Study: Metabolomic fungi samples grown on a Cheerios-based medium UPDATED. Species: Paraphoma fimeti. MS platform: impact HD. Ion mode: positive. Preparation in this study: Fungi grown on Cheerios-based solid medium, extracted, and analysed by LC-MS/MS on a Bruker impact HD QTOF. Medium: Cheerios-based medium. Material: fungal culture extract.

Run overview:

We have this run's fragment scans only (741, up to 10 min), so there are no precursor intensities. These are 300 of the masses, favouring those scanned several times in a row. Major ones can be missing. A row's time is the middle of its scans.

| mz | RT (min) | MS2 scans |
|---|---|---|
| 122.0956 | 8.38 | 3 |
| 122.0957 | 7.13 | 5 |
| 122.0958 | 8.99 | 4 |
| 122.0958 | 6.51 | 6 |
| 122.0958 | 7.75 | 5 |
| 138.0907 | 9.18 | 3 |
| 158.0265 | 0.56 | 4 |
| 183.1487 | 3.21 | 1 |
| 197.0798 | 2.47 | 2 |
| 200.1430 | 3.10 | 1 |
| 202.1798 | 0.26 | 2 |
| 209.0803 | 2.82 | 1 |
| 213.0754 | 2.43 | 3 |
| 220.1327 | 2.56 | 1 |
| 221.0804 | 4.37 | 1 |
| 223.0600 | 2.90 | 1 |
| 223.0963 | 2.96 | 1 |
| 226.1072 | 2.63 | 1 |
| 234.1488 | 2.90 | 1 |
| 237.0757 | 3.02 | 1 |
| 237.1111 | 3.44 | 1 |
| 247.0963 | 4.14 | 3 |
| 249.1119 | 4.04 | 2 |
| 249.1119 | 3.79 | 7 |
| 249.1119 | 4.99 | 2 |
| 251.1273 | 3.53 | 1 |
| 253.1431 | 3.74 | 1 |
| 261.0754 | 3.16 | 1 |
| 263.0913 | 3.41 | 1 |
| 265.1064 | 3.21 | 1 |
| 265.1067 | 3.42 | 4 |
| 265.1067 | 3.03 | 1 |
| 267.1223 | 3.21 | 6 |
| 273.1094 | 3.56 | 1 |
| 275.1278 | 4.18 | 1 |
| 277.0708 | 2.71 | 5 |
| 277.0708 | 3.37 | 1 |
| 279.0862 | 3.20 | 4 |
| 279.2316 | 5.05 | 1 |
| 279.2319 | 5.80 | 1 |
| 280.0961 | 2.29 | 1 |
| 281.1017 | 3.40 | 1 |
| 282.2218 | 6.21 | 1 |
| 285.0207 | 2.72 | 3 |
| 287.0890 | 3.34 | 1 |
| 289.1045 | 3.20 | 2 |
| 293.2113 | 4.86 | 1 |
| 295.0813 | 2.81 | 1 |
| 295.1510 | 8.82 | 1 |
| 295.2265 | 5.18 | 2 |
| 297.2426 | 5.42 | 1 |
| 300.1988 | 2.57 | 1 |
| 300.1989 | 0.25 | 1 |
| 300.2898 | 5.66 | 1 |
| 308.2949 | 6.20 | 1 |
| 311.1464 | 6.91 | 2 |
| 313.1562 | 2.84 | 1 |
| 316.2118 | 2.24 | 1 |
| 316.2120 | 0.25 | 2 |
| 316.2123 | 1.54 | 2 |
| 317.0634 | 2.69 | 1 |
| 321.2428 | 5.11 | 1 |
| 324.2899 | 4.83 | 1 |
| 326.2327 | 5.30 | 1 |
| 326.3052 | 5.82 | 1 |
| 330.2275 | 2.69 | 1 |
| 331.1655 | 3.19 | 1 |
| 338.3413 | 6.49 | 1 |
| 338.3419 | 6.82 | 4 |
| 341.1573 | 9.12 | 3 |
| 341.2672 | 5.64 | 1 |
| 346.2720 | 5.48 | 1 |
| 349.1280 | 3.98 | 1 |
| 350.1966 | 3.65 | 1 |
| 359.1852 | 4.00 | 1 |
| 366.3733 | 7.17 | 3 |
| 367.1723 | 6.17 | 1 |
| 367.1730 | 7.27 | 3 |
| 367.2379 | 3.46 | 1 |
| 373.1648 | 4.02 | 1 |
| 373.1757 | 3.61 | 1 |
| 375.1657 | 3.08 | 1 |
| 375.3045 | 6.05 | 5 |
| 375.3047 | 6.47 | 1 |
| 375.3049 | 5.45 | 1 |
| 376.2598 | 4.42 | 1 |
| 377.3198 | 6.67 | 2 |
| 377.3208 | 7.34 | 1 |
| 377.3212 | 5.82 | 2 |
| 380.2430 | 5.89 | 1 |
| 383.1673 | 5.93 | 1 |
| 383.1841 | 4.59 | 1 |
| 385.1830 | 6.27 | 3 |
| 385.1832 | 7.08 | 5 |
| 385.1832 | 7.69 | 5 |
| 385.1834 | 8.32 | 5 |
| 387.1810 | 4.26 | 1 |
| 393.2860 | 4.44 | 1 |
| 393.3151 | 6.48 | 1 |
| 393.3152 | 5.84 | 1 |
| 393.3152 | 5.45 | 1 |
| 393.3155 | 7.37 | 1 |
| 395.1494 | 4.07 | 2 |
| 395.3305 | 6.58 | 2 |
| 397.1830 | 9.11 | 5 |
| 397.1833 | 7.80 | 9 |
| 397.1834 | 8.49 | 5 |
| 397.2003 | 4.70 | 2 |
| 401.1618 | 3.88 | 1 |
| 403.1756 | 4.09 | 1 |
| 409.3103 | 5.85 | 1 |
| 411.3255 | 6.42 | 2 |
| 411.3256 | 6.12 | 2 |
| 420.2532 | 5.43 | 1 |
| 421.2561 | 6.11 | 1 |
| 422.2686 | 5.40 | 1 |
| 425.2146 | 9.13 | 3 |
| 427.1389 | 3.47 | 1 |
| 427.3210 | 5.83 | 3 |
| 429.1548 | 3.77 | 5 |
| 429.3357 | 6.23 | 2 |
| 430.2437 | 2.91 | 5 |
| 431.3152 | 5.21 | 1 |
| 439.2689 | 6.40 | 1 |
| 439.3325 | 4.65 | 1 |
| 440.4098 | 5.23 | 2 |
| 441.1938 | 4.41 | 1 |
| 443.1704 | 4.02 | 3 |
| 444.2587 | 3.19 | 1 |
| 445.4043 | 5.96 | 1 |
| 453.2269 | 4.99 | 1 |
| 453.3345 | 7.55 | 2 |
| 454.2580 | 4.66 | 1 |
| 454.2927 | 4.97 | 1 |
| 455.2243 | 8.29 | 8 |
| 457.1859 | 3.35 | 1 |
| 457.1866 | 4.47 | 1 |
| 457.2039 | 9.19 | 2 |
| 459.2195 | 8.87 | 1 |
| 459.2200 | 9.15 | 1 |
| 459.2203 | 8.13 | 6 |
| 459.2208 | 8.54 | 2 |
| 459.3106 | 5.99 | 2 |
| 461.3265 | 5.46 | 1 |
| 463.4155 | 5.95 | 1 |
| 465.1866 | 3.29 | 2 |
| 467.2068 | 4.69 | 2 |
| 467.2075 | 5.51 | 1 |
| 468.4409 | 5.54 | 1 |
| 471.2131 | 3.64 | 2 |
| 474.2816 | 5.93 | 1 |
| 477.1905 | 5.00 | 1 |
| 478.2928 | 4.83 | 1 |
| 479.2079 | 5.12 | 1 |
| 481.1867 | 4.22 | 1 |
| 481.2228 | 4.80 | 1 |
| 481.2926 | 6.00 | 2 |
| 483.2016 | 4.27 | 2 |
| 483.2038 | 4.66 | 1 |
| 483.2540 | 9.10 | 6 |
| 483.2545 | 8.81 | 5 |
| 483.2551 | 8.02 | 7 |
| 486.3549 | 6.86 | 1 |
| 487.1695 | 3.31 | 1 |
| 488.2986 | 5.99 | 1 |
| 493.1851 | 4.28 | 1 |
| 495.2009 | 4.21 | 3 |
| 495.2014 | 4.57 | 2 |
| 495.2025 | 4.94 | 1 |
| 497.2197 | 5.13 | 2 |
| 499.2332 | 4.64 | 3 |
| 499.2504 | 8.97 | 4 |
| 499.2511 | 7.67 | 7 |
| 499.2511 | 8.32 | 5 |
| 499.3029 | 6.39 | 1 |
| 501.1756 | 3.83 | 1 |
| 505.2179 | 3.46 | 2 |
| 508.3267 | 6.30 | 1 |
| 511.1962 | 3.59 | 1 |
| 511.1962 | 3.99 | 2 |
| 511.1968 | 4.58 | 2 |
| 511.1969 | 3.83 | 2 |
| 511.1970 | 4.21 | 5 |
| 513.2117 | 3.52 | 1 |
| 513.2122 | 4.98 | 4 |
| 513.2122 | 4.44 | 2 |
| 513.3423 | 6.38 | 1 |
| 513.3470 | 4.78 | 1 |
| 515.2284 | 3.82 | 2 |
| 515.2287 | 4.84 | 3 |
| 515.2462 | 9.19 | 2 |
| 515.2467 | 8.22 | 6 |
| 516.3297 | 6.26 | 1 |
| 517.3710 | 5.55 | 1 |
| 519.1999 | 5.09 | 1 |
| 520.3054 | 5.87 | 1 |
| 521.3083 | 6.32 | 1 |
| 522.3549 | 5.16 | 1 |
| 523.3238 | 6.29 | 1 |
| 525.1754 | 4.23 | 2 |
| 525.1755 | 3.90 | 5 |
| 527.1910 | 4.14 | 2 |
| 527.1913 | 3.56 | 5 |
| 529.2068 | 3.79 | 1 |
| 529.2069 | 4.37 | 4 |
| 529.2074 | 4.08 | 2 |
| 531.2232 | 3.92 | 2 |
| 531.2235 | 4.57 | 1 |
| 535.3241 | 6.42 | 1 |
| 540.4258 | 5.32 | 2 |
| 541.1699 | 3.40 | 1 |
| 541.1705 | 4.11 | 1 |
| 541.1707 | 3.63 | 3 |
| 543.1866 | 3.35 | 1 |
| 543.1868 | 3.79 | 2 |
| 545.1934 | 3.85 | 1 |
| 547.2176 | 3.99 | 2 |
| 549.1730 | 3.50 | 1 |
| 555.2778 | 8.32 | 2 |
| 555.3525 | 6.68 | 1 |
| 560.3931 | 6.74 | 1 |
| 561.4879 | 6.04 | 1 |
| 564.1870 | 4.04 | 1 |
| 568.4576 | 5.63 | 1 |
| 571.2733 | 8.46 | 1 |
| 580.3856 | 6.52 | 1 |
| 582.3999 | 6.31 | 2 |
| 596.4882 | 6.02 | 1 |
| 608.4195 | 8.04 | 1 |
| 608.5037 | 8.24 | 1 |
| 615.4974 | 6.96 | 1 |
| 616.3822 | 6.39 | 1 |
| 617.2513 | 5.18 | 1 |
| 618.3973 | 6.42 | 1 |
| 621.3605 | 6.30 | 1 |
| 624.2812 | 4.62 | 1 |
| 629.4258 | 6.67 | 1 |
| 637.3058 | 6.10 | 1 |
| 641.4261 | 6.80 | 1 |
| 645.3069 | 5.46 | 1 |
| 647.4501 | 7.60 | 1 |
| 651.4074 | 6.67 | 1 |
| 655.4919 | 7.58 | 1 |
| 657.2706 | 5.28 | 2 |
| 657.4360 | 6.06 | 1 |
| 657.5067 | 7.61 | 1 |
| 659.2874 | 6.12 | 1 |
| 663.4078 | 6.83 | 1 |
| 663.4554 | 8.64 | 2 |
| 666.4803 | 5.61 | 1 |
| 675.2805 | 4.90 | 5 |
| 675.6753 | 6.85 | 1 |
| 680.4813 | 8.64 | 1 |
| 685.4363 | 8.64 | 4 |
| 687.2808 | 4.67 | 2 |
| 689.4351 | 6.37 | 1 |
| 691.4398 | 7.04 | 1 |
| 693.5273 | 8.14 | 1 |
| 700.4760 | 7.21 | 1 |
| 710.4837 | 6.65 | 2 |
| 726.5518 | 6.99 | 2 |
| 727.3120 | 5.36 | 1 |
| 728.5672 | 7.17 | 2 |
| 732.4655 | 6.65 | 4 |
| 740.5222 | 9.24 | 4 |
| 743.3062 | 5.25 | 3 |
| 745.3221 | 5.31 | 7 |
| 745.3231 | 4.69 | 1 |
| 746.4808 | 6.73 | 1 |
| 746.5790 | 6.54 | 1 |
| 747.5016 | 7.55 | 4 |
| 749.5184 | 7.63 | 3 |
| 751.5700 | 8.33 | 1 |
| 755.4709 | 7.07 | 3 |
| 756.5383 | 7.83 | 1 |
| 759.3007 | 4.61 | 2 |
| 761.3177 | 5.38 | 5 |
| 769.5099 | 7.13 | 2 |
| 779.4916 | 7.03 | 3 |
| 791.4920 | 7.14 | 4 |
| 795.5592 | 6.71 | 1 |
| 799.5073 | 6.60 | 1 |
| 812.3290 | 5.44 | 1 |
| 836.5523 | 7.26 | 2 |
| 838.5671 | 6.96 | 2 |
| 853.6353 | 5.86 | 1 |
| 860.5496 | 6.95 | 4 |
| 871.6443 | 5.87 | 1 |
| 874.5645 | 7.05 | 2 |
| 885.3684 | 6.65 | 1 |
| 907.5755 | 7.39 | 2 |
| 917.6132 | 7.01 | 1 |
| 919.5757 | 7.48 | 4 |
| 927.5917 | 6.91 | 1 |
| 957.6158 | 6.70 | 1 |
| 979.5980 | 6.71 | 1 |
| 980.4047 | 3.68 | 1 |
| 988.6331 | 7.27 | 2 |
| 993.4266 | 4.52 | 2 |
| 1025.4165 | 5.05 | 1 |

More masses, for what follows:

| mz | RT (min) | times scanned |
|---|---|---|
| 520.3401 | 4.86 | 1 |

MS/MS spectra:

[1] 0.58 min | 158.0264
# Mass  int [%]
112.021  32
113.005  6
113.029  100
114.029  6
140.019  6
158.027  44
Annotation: [M+H]+ of C6H7NO2S, probably Cc1ncsc1CC(=O)O. Estimated probability 0.74.
Peak formulas, by exact mass: 158.027 C6H8NO2S+ precursor; 113.005 C5H5OS+ loss of CH3NO; 112.021 C5H6NS+ loss of CH2O2
Ranked candidates for C6H7NO2S [M+H]+: Cc1ncsc1CC(=O)O: 0.74; other: 0.26

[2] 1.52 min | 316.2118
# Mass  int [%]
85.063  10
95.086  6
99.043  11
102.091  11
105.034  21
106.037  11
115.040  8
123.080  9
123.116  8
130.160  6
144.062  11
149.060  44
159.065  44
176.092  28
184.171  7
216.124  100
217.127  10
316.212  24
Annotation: [M+H]+ of C16H29NO5; a weak lead is COC(=O)CCC(=O)OCCN1C(C)(C)CC(O)CC1(C)C or something close to it. Estimated probability 0.52.
Peak formulas, by exact mass: 316.212 C16H30NO5+ precursor; 216.124 C10H18NO4+; 176.092 C7H14NO4+; 159.065 C7H11O4+; 149.060 C9H9O2+; 123.116 C9H15+; 115.040 C5H7O3+; 105.034 C7H5O+; 102.091 C5H12NO+; 99.043 C5H7O2+; 95.086 C7H11+
Ranked candidates for C16H29NO5 [M+H]+: COC(=O)CCC(=O)OCCN1C(C)(C)CC(O)CC1(C)C: 0.41; C=C(CC(=O)OC)OOCCN1C(C)(C)CC(O)CC1(C)C: 0.07; COC(=O)CCC(=O)OCCN1C(C)(C)CCC(O)C1(C)C: 0.05; other: 0.47

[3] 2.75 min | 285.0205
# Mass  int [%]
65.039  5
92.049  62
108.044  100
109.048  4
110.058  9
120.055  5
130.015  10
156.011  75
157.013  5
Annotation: Level 2: Sulfachloropyridazine | C10H9ClN4O2S | [M+H]+ | Nc1ccc(S(=O)(=O)Nc2ccc(Cl)nn2)cc1 A positional isomer or stereoisomer could give the same spectrum.
Peak formulas, by exact mass: 156.011 C6H6NO2S+ (piece *S(=O)(=O)c1ccc(N)cc1); 130.015 C4H5ClN3+ (piece *Nc1ccc(Cl)nn1); 120.055 C6H6N3+; 108.044 C6H6NO+; 92.049 C6H6N+ (piece *c1ccc(N)cc1); 65.039 C5H5+

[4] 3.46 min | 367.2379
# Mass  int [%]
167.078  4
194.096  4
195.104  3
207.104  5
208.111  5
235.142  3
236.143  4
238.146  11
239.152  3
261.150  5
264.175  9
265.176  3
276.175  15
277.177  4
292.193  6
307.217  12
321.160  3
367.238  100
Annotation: C23H30N2O2, seen as [M+H]+. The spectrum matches Fumigaclavine C, C=CC(C)(C)c1[nH]c2cccc3c2c1CC1C3C(OC(C)=O)C(C)CN1C (MSI level 2). Regioisomers cannot be ruled out by MS2.
Peak formulas, by exact mass: 367.238 C23H31N2O2+ precursor; 307.217 C21H27N2+ (piece *C1C(C)CN(C)C2Cc3c(C(C)(C)C=C)[nH]c4cccc(c34)C12); 292.193 C20H24N2+•; 276.175 C20H22N+ loss of C3H9NO2; 264.175 C19H22N+; 261.150 C19H19N+•; 238.146 C16H18N2+•; 236.143 C17H18N+; 208.111 C15H14N+; 207.104 C15H13N+•; 195.104 C14H13N+•; 194.096 C14H12N+

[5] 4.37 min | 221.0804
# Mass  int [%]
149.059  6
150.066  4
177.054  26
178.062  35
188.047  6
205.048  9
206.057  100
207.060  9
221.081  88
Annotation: Formula C12H12O4, ion [M+H]+. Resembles Eugenitin (c1(O)c(C)c(OC)cc2oc(C)cc(=O)c12) but not peak for peak; possibly an isomer.
Peak formulas, by exact mass: 221.081 C12H13O4+ precursor; 206.057 C11H10O4+•; 205.048 C11H9O4+ loss of CH4; 178.062 C10H10O3+•; 177.054 C10H9O3+ loss of C2H4O; 149.059 C9H9O2+ loss of C3H4O2

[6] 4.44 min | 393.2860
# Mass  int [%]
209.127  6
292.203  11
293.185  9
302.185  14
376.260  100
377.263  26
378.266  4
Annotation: [M+NH4]+ of C21H33N3O3; best candidate, uncertain: CC(C)(C)C(=O)Nc1cc(NC(=O)C(C)(C)C)cc(NC(=O)C(C)(C)C)c1. Estimated probability 0.67. Likely class: Benzene and substituted derivatives.
Peak formulas, by exact mass: 376.260 C21H34N3O3+ loss of NH3; 302.185 C19H26O3+•; 293.185 C16H25N2O3+; 209.127 C11H17N2O2+
Ranked candidates for C21H33N3O3 [M+NH4]+: CC(C)(C)C(=O)Nc1cc(NC(=O)C(C)(C)C)cc(NC(=O)C(C)(C)C)c1: 0.67; N-[3,5-bis(2-methylbutanoylamino)phenyl]-2-methylbutanamide, CCC(C)C(=O)Nc1cc(NC(=O)C(C)CC)cc(NC(=O)C(C)CC)c1: 0.05; other: 0.28

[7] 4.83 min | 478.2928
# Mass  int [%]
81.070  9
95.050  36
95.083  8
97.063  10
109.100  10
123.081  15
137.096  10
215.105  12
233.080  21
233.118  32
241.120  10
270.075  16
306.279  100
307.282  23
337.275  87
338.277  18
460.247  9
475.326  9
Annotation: Lipid: LPE 18:2 (C23H44NO7P, [M+H]+).
Peak formulas, by exact mass: 337.275 C21H37O3+; 306.279 C20H36NO+; 270.075 C8H17NO7P+; 233.080 C13H13O4+; 137.096 C9H13O+; 109.100 C8H13+; 95.050 C6H7O+; 81.070 C6H9+

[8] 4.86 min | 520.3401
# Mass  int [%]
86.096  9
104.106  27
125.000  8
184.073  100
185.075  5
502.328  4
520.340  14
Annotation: [M+H]+ of LPC 18:2, C26H50NO7P (rule-based lipid annotation). The chain is known only by its carbons and double bonds.
Peak formulas, by exact mass: 520.340 C26H51NO7P+ precursor; 502.328 C26H49NO6P+ loss of H2O; 184.073 C5H15NO4P+; 125.000 C2H6O4P+; 104.106 C5H14NO+; 86.096 C5H12N+

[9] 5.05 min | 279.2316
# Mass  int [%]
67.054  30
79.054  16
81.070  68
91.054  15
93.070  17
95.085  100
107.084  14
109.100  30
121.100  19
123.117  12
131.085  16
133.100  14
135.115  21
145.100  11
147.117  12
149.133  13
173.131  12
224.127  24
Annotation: C18H30O2, [M+H]+: FA 18:3 or an isomer (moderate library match). The chain is known only by its carbons and double bonds.
Peak formulas, by exact mass: 149.133 C11H17+; 147.117 C11H15+; 145.100 C11H13+; 135.115 C10H15+; 133.100 C10H13+; 131.085 C10H11+; 123.117 C9H15+; 121.100 C9H13+; 109.100 C8H13+; 107.084 C8H11+; 95.085 C7H11+; 93.070 C7H9+; 91.054 C7H7+; 81.070 C6H9+; 79.054 C6H7+; 67.054 C5H7+

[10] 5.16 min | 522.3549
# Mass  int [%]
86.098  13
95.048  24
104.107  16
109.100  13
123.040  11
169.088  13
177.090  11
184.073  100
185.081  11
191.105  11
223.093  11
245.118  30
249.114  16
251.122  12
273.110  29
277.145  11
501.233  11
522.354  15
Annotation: lysophosphatidylcholine; LPC 18:1; C26H52NO7P; [M+H]+.
Peak formulas, by exact mass: 522.354 C26H53NO7P+ precursor; 245.118 C15H17O3+; 191.105 C12H15O2+; 185.081 C9H13O4+; 184.073 C5H15NO4P+; 177.090 C11H13O2+; 169.088 C12H11N+•; 109.100 C8H13+; 104.107 C5H14NO+; 95.048 C6H7O+

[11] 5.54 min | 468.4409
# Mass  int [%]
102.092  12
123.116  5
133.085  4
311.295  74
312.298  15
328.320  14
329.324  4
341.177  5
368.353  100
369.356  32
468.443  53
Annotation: [M+H]+ of C29H57NO3; a weak lead is CCCCCCCCCCCCCCCCCC(=O)OCCN1C(C)(C)CC(O)CC1(C)C or something close to it. Estimated probability 0.62.
Peak formulas, by exact mass: 468.443 C29H58NO3+ precursor; 368.353 C23H46NO2+; 328.320 C20H42NO2+; 311.295 C20H39O2+; 123.116 C9H15+; 102.092 C5H12NO+

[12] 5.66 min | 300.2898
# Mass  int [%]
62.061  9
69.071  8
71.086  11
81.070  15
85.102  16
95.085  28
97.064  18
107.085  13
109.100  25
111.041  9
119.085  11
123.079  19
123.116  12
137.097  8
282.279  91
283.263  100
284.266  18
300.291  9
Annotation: [M+H]+ of C18H37NO2; a weak lead is Palmitoylethanolamide, CCCCCCCCCCCCCCCC(=O)NCCO or something close to it. Estimated probability 0.63. Likely class: Organonitrogen compounds.
Peak formulas, by exact mass: 300.291 C18H38NO2+ precursor; 283.263 C18H35O2+ loss of NH3; 282.279 C18H36NO+ loss of H2O; 123.116 C9H15+; 119.085 C9H11+; 109.100 C8H13+; 107.085 C8H11+; 97.064 C6H9O+; 95.085 C7H11+; 81.070 C6H9+; 71.086 C5H11+; 69.071 C5H9+; 62.061 C2H8NO+

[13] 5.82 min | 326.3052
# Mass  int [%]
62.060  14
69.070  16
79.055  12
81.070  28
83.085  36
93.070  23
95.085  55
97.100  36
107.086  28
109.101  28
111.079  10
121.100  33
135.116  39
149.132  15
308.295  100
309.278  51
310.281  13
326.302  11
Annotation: Tentatively the lipid NAE 18:1 (C20H39NO2, [M+H]+). Estimated probability 0.92.
Peak formulas, by exact mass: 326.302 C20H40NO2+ precursor; 309.278 C20H37O2+ loss of NH3; 308.295 C20H38NO+ loss of H2O; 149.132 C11H17+; 135.116 C10H15+; 121.100 C9H13+; 111.079 C7H11O+; 109.101 C8H13+; 107.086 C8H11+; 97.100 C7H13+; 95.085 C7H11+; 93.070 C7H9+; 83.085 C6H11+; 81.070 C6H9+; 69.070 C5H9+; 62.060 C2H8NO+

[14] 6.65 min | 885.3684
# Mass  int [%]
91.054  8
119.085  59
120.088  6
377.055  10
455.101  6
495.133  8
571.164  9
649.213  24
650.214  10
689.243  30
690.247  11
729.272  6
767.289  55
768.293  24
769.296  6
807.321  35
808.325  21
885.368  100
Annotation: [M+H]+ of C53H58O8P2; best candidate, uncertain: CC(C)(c1ccccc1)c1ccc(OP2(=O)OCC3(CO2)COP(=O)(Oc2ccc(C(C)(C)c4ccccc4)cc2C(C)(C)c2ccccc2)OC3)c(C(C)(C)c2ccccc2)c1. Estimated probability 0.55.
Peak formulas, by exact mass: 885.368 C53H59O8P2+ precursor; 808.325 C47H54O8P2+•; 807.321 C47H53O8P2+ loss of C6H6; 729.272 C41H47O8P2+; 119.085 C9H11+; 91.054 C7H7+
Ranked candidates for C53H58O8P2 [M+H]+: CC(C)(c1ccccc1)c1ccc(OP2(=O)OCC3(CO2)COP(=O)(Oc2ccc(C(C)(C)c4ccccc4)cc2C(C)(C)c2ccccc2)OC3)c(C(C)(C)c2ccccc2)c1: 0.55; other: 0.45

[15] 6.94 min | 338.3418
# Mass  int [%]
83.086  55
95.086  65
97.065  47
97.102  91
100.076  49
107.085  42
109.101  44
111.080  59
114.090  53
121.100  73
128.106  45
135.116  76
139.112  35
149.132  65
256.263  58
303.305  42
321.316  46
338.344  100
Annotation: [M+H]+ of C22H43NO. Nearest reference: FA 22:1 amide; the fit is partial. (fatty acid amide).
Peak formulas, by exact mass: 338.344 C22H44NO+ precursor; 321.316 C22H41O+ loss of NH3; 303.305 C22H39+ loss of H2O + NH3; 149.132 C11H17+; 139.112 C9H15O+; 135.116 C10H15+; 128.106 C7H14NO+; 121.100 C9H13+; 114.090 C6H12NO+; 111.080 C7H11O+; 109.101 C8H13+; 107.085 C8H11+; 100.076 C5H10NO+; 97.102 C7H13+; 97.065 C6H9O+; 95.086 C7H11+; 83.086 C6H11+

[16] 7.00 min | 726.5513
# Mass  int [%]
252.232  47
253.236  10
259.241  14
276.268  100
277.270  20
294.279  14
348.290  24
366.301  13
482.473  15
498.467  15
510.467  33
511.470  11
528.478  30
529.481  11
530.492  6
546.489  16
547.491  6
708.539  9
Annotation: Lipid HexCer 35:3;O3 (C41H75NO9, [M+H]+); chains and positions are not fixed. Estimated probability 0.90.
Peak formulas, by exact mass: 708.539 C41H74NO8+ loss of H2O; 546.489 C35H64NO3+; 530.492 C35H64NO2+; 528.478 C35H62NO2+; 498.467 C34H60NO+; 482.473 C34H60N+; 366.301 C22H40NO3+; 348.290 C22H38NO2+; 294.279 C19H36NO+; 276.268 C19H34N+; 259.241 C19H31+; 252.232 C16H30NO+

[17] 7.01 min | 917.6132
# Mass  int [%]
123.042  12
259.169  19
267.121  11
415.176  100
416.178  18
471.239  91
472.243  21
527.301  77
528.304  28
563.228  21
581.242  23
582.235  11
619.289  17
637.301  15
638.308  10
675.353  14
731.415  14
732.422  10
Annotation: [M+H]+ of C56H84O10; best candidate, uncertain: CC(C)(C)c1cc(CCC(=O)OCC(CO)(COC(=O)CCc2cc(C(C)(C)C)c(O)c(C(C)(C)C)c2)COC(=O)CCc2cc(C(C)(C)C)c(O)c(C(C)(C)C)c2)cc(C(C)(C)C)c1O. This scan alone may not settle the call. Estimated probability 0.68.
Peak formulas, by exact mass: 731.415 C44H59O9+; 675.353 C40H51O9+; 637.301 C36H45O10+; 619.289 C36H43O9+; 563.228 C32H35O9+; 527.301 C31H43O7+; 471.239 C27H35O7+; 415.176 C23H27O7+; 267.121 C14H19O5+; 259.169 C17H23O2+
Ranked candidates for C56H84O10 [M+H]+: CC(C)(C)c1cc(CCC(=O)OCC(CO)(COC(=O)CCc2cc(C(C)(C)C)c(O)c(C(C)(C)C)c2)COC(=O)CCc2cc(C(C)(C)C)c(O)c(C(C)(C)C)c2)cc(C(C)(C)C)c1O: 0.68; other: 0.32

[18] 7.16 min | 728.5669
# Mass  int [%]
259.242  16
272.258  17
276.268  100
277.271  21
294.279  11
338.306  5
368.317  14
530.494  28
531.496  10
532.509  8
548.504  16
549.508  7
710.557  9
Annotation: Lipid HexCer 35:2;O3 (C41H77NO9, [M+H]+); chains and positions are not fixed. Estimated probability 0.96.
Peak formulas, by exact mass: 710.557 C41H76NO8+ loss of H2O; 548.504 C35H66NO3+; 532.509 C35H66NO2+; 530.494 C35H64NO2+; 368.317 C22H42NO3+; 338.306 C21H40NO2+; 294.279 C19H36NO+; 276.268 C19H34N+; 272.258 C16H34NO2+; 259.242 C19H31+

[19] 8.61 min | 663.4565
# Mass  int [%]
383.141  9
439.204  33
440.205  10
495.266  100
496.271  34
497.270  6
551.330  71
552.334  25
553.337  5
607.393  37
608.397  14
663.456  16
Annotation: Neutral formula C42H63O4P ([M+H]+); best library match Tris(2,4-di-tert-butylphenyl)phosphate, SMILES CC(C)(C)c1ccc(OP(=O)(Oc2ccc(C(C)(C)C)cc2C(C)(C)C)Oc2ccc(C(C)(C)C)cc2C(C)(C)C)c(C(C)(C)C)c1.
Peak formulas, by exact mass: 663.456 C42H64O4P+ precursor; 607.393 C38H56O4P+ loss of C4H8; 551.330 C34H48O4P+; 495.266 C30H40O4P+; 439.204 C26H32O4P+; 383.141 C22H24O4P+

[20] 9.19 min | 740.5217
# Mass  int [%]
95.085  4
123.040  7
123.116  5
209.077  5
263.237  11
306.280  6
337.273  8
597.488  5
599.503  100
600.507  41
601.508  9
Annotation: Lipid: PE 36:4 (C41H74NO8P, [M+H]+). Only the total of carbons and double bonds is known.
Peak formulas, by exact mass: 599.503 C39H67O4+; 597.488 C39H65O4+; 337.273 C21H37O3+; 306.280 C20H36NO+; 263.237 C18H31O+; 123.116 C9H15+; 95.085 C7H11+

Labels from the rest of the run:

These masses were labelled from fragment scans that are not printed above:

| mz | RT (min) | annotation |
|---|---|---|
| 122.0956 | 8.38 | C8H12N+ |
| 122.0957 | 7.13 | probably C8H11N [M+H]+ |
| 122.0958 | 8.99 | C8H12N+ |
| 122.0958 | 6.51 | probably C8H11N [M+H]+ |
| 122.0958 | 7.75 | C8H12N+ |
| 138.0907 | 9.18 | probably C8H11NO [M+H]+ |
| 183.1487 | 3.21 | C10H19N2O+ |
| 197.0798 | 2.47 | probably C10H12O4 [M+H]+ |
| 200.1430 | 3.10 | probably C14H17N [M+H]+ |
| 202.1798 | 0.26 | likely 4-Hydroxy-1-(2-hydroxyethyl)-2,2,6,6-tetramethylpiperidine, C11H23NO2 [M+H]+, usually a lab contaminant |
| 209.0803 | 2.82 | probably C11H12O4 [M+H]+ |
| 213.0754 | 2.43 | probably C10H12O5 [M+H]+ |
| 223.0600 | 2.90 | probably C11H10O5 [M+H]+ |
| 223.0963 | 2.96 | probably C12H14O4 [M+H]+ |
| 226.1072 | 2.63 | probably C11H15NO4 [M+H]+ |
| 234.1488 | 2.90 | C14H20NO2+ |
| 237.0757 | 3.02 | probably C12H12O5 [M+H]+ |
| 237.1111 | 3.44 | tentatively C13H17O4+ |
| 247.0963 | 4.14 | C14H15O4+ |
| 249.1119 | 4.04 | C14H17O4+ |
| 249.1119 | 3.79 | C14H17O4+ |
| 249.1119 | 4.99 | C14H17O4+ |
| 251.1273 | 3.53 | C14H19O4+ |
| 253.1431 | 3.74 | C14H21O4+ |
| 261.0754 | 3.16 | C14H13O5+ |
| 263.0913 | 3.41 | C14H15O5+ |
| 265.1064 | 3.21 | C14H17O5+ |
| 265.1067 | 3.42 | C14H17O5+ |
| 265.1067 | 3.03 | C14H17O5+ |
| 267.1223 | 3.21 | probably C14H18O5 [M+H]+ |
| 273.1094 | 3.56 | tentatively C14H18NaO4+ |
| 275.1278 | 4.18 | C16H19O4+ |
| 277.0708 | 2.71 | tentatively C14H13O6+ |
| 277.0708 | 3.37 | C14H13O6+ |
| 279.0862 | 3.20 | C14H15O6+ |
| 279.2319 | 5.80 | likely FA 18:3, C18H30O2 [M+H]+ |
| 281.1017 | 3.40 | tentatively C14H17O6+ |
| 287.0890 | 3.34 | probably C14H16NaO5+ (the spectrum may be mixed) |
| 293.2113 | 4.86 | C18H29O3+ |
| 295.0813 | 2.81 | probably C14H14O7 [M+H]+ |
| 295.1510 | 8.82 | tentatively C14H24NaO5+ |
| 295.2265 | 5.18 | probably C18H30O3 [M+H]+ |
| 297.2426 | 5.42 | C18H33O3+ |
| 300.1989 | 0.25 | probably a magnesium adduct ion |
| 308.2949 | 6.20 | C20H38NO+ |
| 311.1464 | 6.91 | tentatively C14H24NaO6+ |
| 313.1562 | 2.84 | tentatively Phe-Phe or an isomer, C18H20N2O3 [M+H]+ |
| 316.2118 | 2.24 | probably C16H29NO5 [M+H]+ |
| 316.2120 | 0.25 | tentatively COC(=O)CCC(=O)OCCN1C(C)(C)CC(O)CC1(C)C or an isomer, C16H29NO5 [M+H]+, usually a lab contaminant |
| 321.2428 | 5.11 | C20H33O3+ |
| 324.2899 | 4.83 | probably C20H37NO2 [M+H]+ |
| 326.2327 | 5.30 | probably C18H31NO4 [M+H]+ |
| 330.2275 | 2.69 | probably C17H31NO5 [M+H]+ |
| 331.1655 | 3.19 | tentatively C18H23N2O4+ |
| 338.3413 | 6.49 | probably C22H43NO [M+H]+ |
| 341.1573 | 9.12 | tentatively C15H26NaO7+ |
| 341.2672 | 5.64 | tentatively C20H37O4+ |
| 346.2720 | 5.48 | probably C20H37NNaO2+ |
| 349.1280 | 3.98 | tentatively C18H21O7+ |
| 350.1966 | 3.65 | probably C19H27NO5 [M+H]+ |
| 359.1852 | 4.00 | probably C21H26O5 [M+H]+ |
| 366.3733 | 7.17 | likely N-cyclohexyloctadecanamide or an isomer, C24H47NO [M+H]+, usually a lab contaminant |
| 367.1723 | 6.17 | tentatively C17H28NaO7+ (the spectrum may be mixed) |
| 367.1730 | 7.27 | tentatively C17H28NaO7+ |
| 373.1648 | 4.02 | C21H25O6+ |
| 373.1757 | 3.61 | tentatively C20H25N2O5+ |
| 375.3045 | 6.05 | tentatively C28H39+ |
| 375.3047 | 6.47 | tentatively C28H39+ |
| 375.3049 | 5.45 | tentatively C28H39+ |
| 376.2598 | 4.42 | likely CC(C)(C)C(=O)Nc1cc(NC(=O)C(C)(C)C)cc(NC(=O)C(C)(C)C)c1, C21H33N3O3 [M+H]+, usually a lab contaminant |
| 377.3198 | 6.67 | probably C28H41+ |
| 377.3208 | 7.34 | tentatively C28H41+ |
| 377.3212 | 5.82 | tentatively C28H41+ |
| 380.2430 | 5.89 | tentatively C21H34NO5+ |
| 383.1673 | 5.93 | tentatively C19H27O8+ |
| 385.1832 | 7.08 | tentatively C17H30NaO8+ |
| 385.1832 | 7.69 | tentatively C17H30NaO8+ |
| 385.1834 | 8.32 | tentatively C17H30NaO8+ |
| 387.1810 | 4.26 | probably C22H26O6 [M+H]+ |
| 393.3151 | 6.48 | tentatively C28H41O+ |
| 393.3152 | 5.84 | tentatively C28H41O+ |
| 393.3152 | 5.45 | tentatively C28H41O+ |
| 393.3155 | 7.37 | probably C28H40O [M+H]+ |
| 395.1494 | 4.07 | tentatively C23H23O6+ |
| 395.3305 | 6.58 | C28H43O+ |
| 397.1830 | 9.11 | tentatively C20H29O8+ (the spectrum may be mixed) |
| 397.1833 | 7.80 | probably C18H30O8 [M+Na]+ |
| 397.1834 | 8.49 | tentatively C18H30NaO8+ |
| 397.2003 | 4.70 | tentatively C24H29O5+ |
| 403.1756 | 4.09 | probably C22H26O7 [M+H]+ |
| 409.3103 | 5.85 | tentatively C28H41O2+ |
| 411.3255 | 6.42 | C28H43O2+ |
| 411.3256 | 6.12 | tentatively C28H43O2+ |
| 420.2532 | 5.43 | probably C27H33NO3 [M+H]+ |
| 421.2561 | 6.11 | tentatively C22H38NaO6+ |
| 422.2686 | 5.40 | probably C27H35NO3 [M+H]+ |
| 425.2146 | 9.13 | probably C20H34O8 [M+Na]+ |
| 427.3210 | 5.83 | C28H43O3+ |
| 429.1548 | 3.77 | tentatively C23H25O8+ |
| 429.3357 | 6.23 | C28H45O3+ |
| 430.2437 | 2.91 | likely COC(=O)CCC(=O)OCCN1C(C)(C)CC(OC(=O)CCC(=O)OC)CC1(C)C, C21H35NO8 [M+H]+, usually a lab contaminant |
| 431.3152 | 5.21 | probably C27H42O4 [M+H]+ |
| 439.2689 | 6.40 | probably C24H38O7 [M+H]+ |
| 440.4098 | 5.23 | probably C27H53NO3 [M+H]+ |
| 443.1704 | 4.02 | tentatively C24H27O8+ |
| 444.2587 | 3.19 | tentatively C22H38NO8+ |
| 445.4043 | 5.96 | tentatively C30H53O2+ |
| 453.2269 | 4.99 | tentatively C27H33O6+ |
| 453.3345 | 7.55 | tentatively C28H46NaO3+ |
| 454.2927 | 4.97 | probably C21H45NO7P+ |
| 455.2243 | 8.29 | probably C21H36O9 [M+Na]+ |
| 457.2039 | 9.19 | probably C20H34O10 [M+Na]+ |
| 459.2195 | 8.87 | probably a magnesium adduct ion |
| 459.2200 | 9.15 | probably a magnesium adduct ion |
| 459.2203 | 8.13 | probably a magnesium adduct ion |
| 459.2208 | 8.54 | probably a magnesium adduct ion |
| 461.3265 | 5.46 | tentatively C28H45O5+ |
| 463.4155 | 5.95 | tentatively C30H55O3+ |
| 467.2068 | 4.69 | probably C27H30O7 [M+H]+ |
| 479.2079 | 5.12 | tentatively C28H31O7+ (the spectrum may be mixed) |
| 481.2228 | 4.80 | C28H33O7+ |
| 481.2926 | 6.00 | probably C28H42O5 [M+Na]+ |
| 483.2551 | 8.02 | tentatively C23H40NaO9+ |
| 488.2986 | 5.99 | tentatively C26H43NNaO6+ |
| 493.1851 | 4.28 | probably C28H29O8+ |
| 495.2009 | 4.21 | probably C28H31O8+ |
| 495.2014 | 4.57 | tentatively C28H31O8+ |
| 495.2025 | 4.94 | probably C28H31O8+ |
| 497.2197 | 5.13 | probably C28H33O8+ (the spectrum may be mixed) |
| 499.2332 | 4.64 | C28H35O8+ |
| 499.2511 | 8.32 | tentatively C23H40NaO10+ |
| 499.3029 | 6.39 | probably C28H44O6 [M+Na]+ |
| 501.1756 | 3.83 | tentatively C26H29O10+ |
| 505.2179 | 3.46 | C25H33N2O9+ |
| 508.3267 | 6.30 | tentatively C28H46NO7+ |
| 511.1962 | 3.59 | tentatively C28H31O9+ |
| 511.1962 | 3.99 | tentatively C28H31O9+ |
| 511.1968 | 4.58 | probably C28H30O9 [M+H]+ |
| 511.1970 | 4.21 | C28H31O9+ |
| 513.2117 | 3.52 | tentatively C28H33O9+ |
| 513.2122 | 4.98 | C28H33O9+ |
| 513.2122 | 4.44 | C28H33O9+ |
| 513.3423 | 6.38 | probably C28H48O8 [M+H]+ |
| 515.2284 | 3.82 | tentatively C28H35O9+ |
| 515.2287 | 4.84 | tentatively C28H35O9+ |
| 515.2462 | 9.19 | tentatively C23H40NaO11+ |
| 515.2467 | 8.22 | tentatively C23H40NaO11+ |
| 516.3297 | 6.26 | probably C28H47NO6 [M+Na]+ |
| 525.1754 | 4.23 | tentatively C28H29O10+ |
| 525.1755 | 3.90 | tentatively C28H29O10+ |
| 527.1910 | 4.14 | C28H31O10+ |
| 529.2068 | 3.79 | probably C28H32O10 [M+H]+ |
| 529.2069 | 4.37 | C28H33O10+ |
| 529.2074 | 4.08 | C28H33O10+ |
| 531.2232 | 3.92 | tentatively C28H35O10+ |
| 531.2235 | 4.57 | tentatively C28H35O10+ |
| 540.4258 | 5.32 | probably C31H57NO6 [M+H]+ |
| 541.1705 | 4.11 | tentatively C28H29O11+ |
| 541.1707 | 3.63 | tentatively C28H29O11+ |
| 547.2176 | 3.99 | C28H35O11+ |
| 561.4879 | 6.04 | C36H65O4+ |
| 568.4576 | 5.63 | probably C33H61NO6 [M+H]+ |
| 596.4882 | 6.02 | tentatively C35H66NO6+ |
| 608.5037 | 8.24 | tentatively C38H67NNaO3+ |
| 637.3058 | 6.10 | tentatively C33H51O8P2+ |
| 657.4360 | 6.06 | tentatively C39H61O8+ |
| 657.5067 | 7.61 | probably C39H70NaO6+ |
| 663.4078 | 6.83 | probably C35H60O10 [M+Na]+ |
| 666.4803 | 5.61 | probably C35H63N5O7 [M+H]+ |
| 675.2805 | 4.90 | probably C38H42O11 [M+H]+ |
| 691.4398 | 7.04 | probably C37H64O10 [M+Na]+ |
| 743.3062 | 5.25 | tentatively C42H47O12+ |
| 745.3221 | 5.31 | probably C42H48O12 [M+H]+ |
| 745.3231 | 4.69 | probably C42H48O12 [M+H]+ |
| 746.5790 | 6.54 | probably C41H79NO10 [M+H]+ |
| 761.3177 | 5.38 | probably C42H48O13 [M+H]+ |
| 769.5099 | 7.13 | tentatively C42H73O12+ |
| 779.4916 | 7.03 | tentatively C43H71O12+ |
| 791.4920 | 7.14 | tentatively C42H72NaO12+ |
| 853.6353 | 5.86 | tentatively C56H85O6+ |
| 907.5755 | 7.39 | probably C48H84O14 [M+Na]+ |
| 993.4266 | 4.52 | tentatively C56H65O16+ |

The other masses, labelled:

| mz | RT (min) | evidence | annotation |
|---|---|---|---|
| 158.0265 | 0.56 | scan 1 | likely Cc1ncsc1CC(=O)O, C6H7NO2S [M+H]+ |
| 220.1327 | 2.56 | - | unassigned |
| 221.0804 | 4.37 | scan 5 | tentatively Eugenitin or an isomer, C12H12O4 [M+H]+ |
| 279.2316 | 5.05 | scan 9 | tentatively FA 18:3 or an isomer, C18H30O2 [M+H]+ |
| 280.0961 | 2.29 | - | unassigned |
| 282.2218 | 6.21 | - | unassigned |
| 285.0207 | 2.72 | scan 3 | putatively Sulfachloropyridazine, C10H9ClN4O2S [M+H]+, often an added standard |
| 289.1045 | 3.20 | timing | probably [M+Na]+ of the molecule that gives 267.1223 (C14H18O5) |
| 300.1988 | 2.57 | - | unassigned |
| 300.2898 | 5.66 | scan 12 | tentatively Palmitoylethanolamide or an isomer, C18H37NO2 [M+H]+ |
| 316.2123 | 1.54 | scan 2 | tentatively COC(=O)CCC(=O)OCCN1C(C)(C)CC(O)CC1(C)C or an isomer, C16H29NO5 [M+H]+, usually a lab contaminant |
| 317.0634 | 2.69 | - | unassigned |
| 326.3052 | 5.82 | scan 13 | tentatively NAE 18:1, C20H39NO2 [M+H]+, usually a lab contaminant |
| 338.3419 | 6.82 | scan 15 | tentatively FA 22:1 amide or an isomer, C22H43NO [M+H]+, usually a lab contaminant |
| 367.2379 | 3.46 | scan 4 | putatively Fumigaclavine C, C23H30N2O2 [M+H]+ |
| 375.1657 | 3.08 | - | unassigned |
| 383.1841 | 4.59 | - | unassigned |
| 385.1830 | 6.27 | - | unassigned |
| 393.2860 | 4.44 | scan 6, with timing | probably [M+NH4]+ of the molecule that gives 376.2598 (C21H33N3O3), usually a lab contaminant |
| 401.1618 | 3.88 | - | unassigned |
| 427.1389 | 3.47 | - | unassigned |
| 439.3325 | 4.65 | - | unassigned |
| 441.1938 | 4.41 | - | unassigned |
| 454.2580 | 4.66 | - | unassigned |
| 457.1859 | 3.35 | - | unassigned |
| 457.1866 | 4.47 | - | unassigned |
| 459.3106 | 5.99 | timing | probably [M+H]+ of the molecule that gives 481.2926 (C28H42O5) |
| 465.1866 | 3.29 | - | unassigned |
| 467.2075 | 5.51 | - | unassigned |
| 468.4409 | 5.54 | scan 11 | tentatively CCCCCCCCCCCCCCCCCC(=O)OCCN1C(C)(C)CC(O)CC1(C)C or an isomer, C29H57NO3 [M+H]+, usually a lab contaminant |
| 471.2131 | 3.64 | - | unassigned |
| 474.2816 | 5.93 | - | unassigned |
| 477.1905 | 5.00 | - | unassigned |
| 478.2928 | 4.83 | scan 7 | LPE 18:2, C23H44NO7P [M+H]+ |
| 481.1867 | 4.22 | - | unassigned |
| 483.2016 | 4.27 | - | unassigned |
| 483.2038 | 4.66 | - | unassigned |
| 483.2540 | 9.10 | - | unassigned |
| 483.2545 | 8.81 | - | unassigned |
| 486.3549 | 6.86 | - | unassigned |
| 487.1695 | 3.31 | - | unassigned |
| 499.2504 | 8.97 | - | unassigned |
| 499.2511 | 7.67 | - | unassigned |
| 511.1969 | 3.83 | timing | probably [M+H-H2O]+ of the molecule that gives 529.2068 (C28H32O10) |
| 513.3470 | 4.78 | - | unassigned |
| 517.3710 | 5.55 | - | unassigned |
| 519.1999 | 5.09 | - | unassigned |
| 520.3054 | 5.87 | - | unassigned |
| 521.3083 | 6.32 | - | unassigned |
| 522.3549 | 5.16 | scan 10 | LPC 18:1, C26H52NO7P [M+H]+ |
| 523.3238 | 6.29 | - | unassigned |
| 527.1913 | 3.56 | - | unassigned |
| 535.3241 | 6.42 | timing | probably [M+Na]+ of the molecule that gives 513.3423 (C28H48O8) |
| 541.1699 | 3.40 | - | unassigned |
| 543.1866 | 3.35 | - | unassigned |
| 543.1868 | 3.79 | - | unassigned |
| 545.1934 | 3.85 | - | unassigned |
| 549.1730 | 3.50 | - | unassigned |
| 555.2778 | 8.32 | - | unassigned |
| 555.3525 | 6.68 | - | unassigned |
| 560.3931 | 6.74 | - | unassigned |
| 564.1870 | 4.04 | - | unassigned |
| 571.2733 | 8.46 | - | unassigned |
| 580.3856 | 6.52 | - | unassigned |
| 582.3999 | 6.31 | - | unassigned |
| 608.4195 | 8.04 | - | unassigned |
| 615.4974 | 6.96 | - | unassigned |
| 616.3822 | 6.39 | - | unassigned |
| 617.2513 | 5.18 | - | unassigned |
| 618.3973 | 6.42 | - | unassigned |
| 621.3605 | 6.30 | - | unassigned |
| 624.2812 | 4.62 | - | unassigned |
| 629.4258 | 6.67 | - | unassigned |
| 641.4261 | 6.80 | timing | probably [M+H]+ of the molecule that gives 663.4078 (C35H60O10) |
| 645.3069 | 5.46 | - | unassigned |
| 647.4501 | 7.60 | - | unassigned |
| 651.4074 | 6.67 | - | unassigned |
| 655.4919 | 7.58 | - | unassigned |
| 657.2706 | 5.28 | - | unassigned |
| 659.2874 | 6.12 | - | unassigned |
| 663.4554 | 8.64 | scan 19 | putatively Tris(2,4-di-tert-butylphenyl)phosphate, C42H63O4P [M+H]+, usually a lab contaminant |
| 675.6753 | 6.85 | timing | probably [2M+H]+ of the molecule that gives 338.3419 (tentatively FA 22:1 amide or an isomer), usually a lab contaminant |
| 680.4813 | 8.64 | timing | probably [M+NH4]+ of the molecule that gives 663.4554 (putatively Tris(2,4-di-tert-butylphenyl)phosphate), usually a lab contaminant |
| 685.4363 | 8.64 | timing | probably [M+Na]+ of the molecule that gives 663.4554 (putatively Tris(2,4-di-tert-butylphenyl)phosphate), usually a lab contaminant |
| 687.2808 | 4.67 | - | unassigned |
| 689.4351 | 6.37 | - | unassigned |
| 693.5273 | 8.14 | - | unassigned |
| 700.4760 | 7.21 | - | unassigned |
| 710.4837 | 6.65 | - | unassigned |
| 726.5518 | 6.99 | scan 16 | HexCer 35:3;O3, C41H75NO9 [M+H]+ |
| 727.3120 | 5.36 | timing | probably [M+H-H2O]+ of the molecule that gives 745.3221 (C42H48O12) |
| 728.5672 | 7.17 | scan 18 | HexCer 35:2;O3, C41H77NO9 [M+H]+ |
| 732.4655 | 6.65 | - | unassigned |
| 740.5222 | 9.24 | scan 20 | PE 36:4, C41H74NO8P [M+H]+ |
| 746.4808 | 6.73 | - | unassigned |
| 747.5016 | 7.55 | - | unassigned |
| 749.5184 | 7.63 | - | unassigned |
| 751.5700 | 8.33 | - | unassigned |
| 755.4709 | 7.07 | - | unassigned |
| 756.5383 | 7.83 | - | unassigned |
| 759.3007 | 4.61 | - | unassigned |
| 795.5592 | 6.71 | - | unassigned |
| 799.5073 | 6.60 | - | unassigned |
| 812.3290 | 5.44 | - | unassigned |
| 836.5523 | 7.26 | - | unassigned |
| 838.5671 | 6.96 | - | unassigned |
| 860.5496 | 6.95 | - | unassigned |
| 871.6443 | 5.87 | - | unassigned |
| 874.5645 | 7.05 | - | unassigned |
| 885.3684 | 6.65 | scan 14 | tentatively CC(C)(c1ccccc1)c1ccc(OP2(=O)OCC3(CO2)COP(=O)(Oc2ccc(C(C)(C)c4ccccc4)cc2C(C)(C)c2ccccc2)OC3)c(C(C)(C)c2ccccc2)c1, C53H58O8P2 [M+H]+, usually a lab contaminant |
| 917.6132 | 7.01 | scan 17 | tentatively CC(C)(C)c1cc(CCC(=O)OCC(CO)(COC(=O)CCc2cc(C(C)(C)C)c(O)c(C(C)(C)C)c2)COC(=O)CCc2cc(C(C)(C)C)c(O)c(C(C)(C)C)c2)cc(C(C)(C)C)c1O, C56H84O10 [M+H]+, usually a lab contaminant |
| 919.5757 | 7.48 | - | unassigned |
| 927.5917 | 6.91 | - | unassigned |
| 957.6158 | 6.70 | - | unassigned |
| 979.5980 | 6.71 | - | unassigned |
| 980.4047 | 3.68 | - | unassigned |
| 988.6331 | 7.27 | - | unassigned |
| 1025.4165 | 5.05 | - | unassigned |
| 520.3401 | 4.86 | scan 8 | LPC 18:2, C26H50NO7P [M+H]+ |

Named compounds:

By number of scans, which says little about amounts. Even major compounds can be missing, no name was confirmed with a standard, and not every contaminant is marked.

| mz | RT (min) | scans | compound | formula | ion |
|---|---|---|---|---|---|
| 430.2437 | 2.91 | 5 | likely COC(=O)CCC(=O)OCCN1C(C)(C)CC(OC(=O)CCC(=O)OC)CC1(C)C, usually a lab contaminant | C21H35NO8 | [M+H]+ |
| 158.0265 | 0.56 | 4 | likely Cc1ncsc1CC(=O)O | C6H7NO2S | [M+H]+ |
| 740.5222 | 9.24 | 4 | PE 36:4 | C41H74NO8P | [M+H]+ |
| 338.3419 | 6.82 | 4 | tentatively FA 22:1 amide or an isomer, usually a lab contaminant | C22H43NO | [M+H]+ |
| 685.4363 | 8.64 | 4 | putatively Tris(2,4-di-tert-butylphenyl)phosphate, usually a lab contaminant | C42H63O4P | probably [M+Na]+ |
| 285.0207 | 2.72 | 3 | putatively Sulfachloropyridazine, often an added standard | C10H9ClN4O2S | [M+H]+ |
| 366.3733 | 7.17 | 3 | likely N-cyclohexyloctadecanamide or an isomer, usually a lab contaminant | C24H47NO | [M+H]+ |
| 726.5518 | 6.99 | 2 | HexCer 35:3;O3 | C41H75NO9 | [M+H]+ |
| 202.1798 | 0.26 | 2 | likely 4-Hydroxy-1-(2-hydroxyethyl)-2,2,6,6-tetramethylpiperidine, usually a lab contaminant | C11H23NO2 | [M+H]+ |
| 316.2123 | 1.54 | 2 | tentatively COC(=O)CCC(=O)OCCN1C(C)(C)CC(O)CC1(C)C or an isomer, usually a lab contaminant | C16H29NO5 | [M+H]+ |
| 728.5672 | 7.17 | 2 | HexCer 35:2;O3 | C41H77NO9 | [M+H]+ |
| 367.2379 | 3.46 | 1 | putatively Fumigaclavine C | C23H30N2O2 | [M+H]+ |
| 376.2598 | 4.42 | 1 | likely CC(C)(C)C(=O)Nc1cc(NC(=O)C(C)(C)C)cc(NC(=O)C(C)(C)C)c1, usually a lab contaminant | C21H33N3O3 | [M+H]+ |
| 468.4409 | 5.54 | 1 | tentatively CCCCCCCCCCCCCCCCCC(=O)OCCN1C(C)(C)CC(O)CC1(C)C or an isomer, usually a lab contaminant | C29H57NO3 | [M+H]+ |
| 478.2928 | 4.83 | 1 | LPE 18:2 | C23H44NO7P | [M+H]+ |
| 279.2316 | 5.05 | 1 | tentatively FA 18:3 or an isomer | C18H30O2 | [M+H]+ |
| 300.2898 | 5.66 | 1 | tentatively Palmitoylethanolamide or an isomer | C18H37NO2 | [M+H]+ |
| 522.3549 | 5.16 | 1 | LPC 18:1 | C26H52NO7P | [M+H]+ |
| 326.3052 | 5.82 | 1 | tentatively NAE 18:1, usually a lab contaminant | C20H39NO2 | [M+H]+ |
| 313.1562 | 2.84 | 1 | tentatively Phe-Phe or an isomer | C18H20N2O3 | [M+H]+ |
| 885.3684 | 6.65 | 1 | tentatively CC(C)(c1ccccc1)c1ccc(OP2(=O)OCC3(CO2)COP(=O)(Oc2ccc(C(C)(C)c4ccccc4)cc2C(C)(C)c2ccccc2)OC3)c(C(C)(C)c2ccccc2)c1, usually a lab contaminant | C53H58O8P2 | [M+H]+ |
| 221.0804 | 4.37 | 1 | tentatively Eugenitin or an isomer | C12H12O4 | [M+H]+ |
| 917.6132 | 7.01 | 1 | tentatively CC(C)(C)c1cc(CCC(=O)OCC(CO)(COC(=O)CCc2cc(C(C)(C)C)c(O)c(C(C)(C)C)c2)COC(=O)CCc2cc(C(C)(C)C)c(O)c(C(C)(C)C)c2)cc(C(C)(C)C)c1O, usually a lab contaminant | C56H84O10 | [M+H]+ |
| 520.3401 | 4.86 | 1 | LPC 18:2 | C26H50NO7P | [M+H]+ |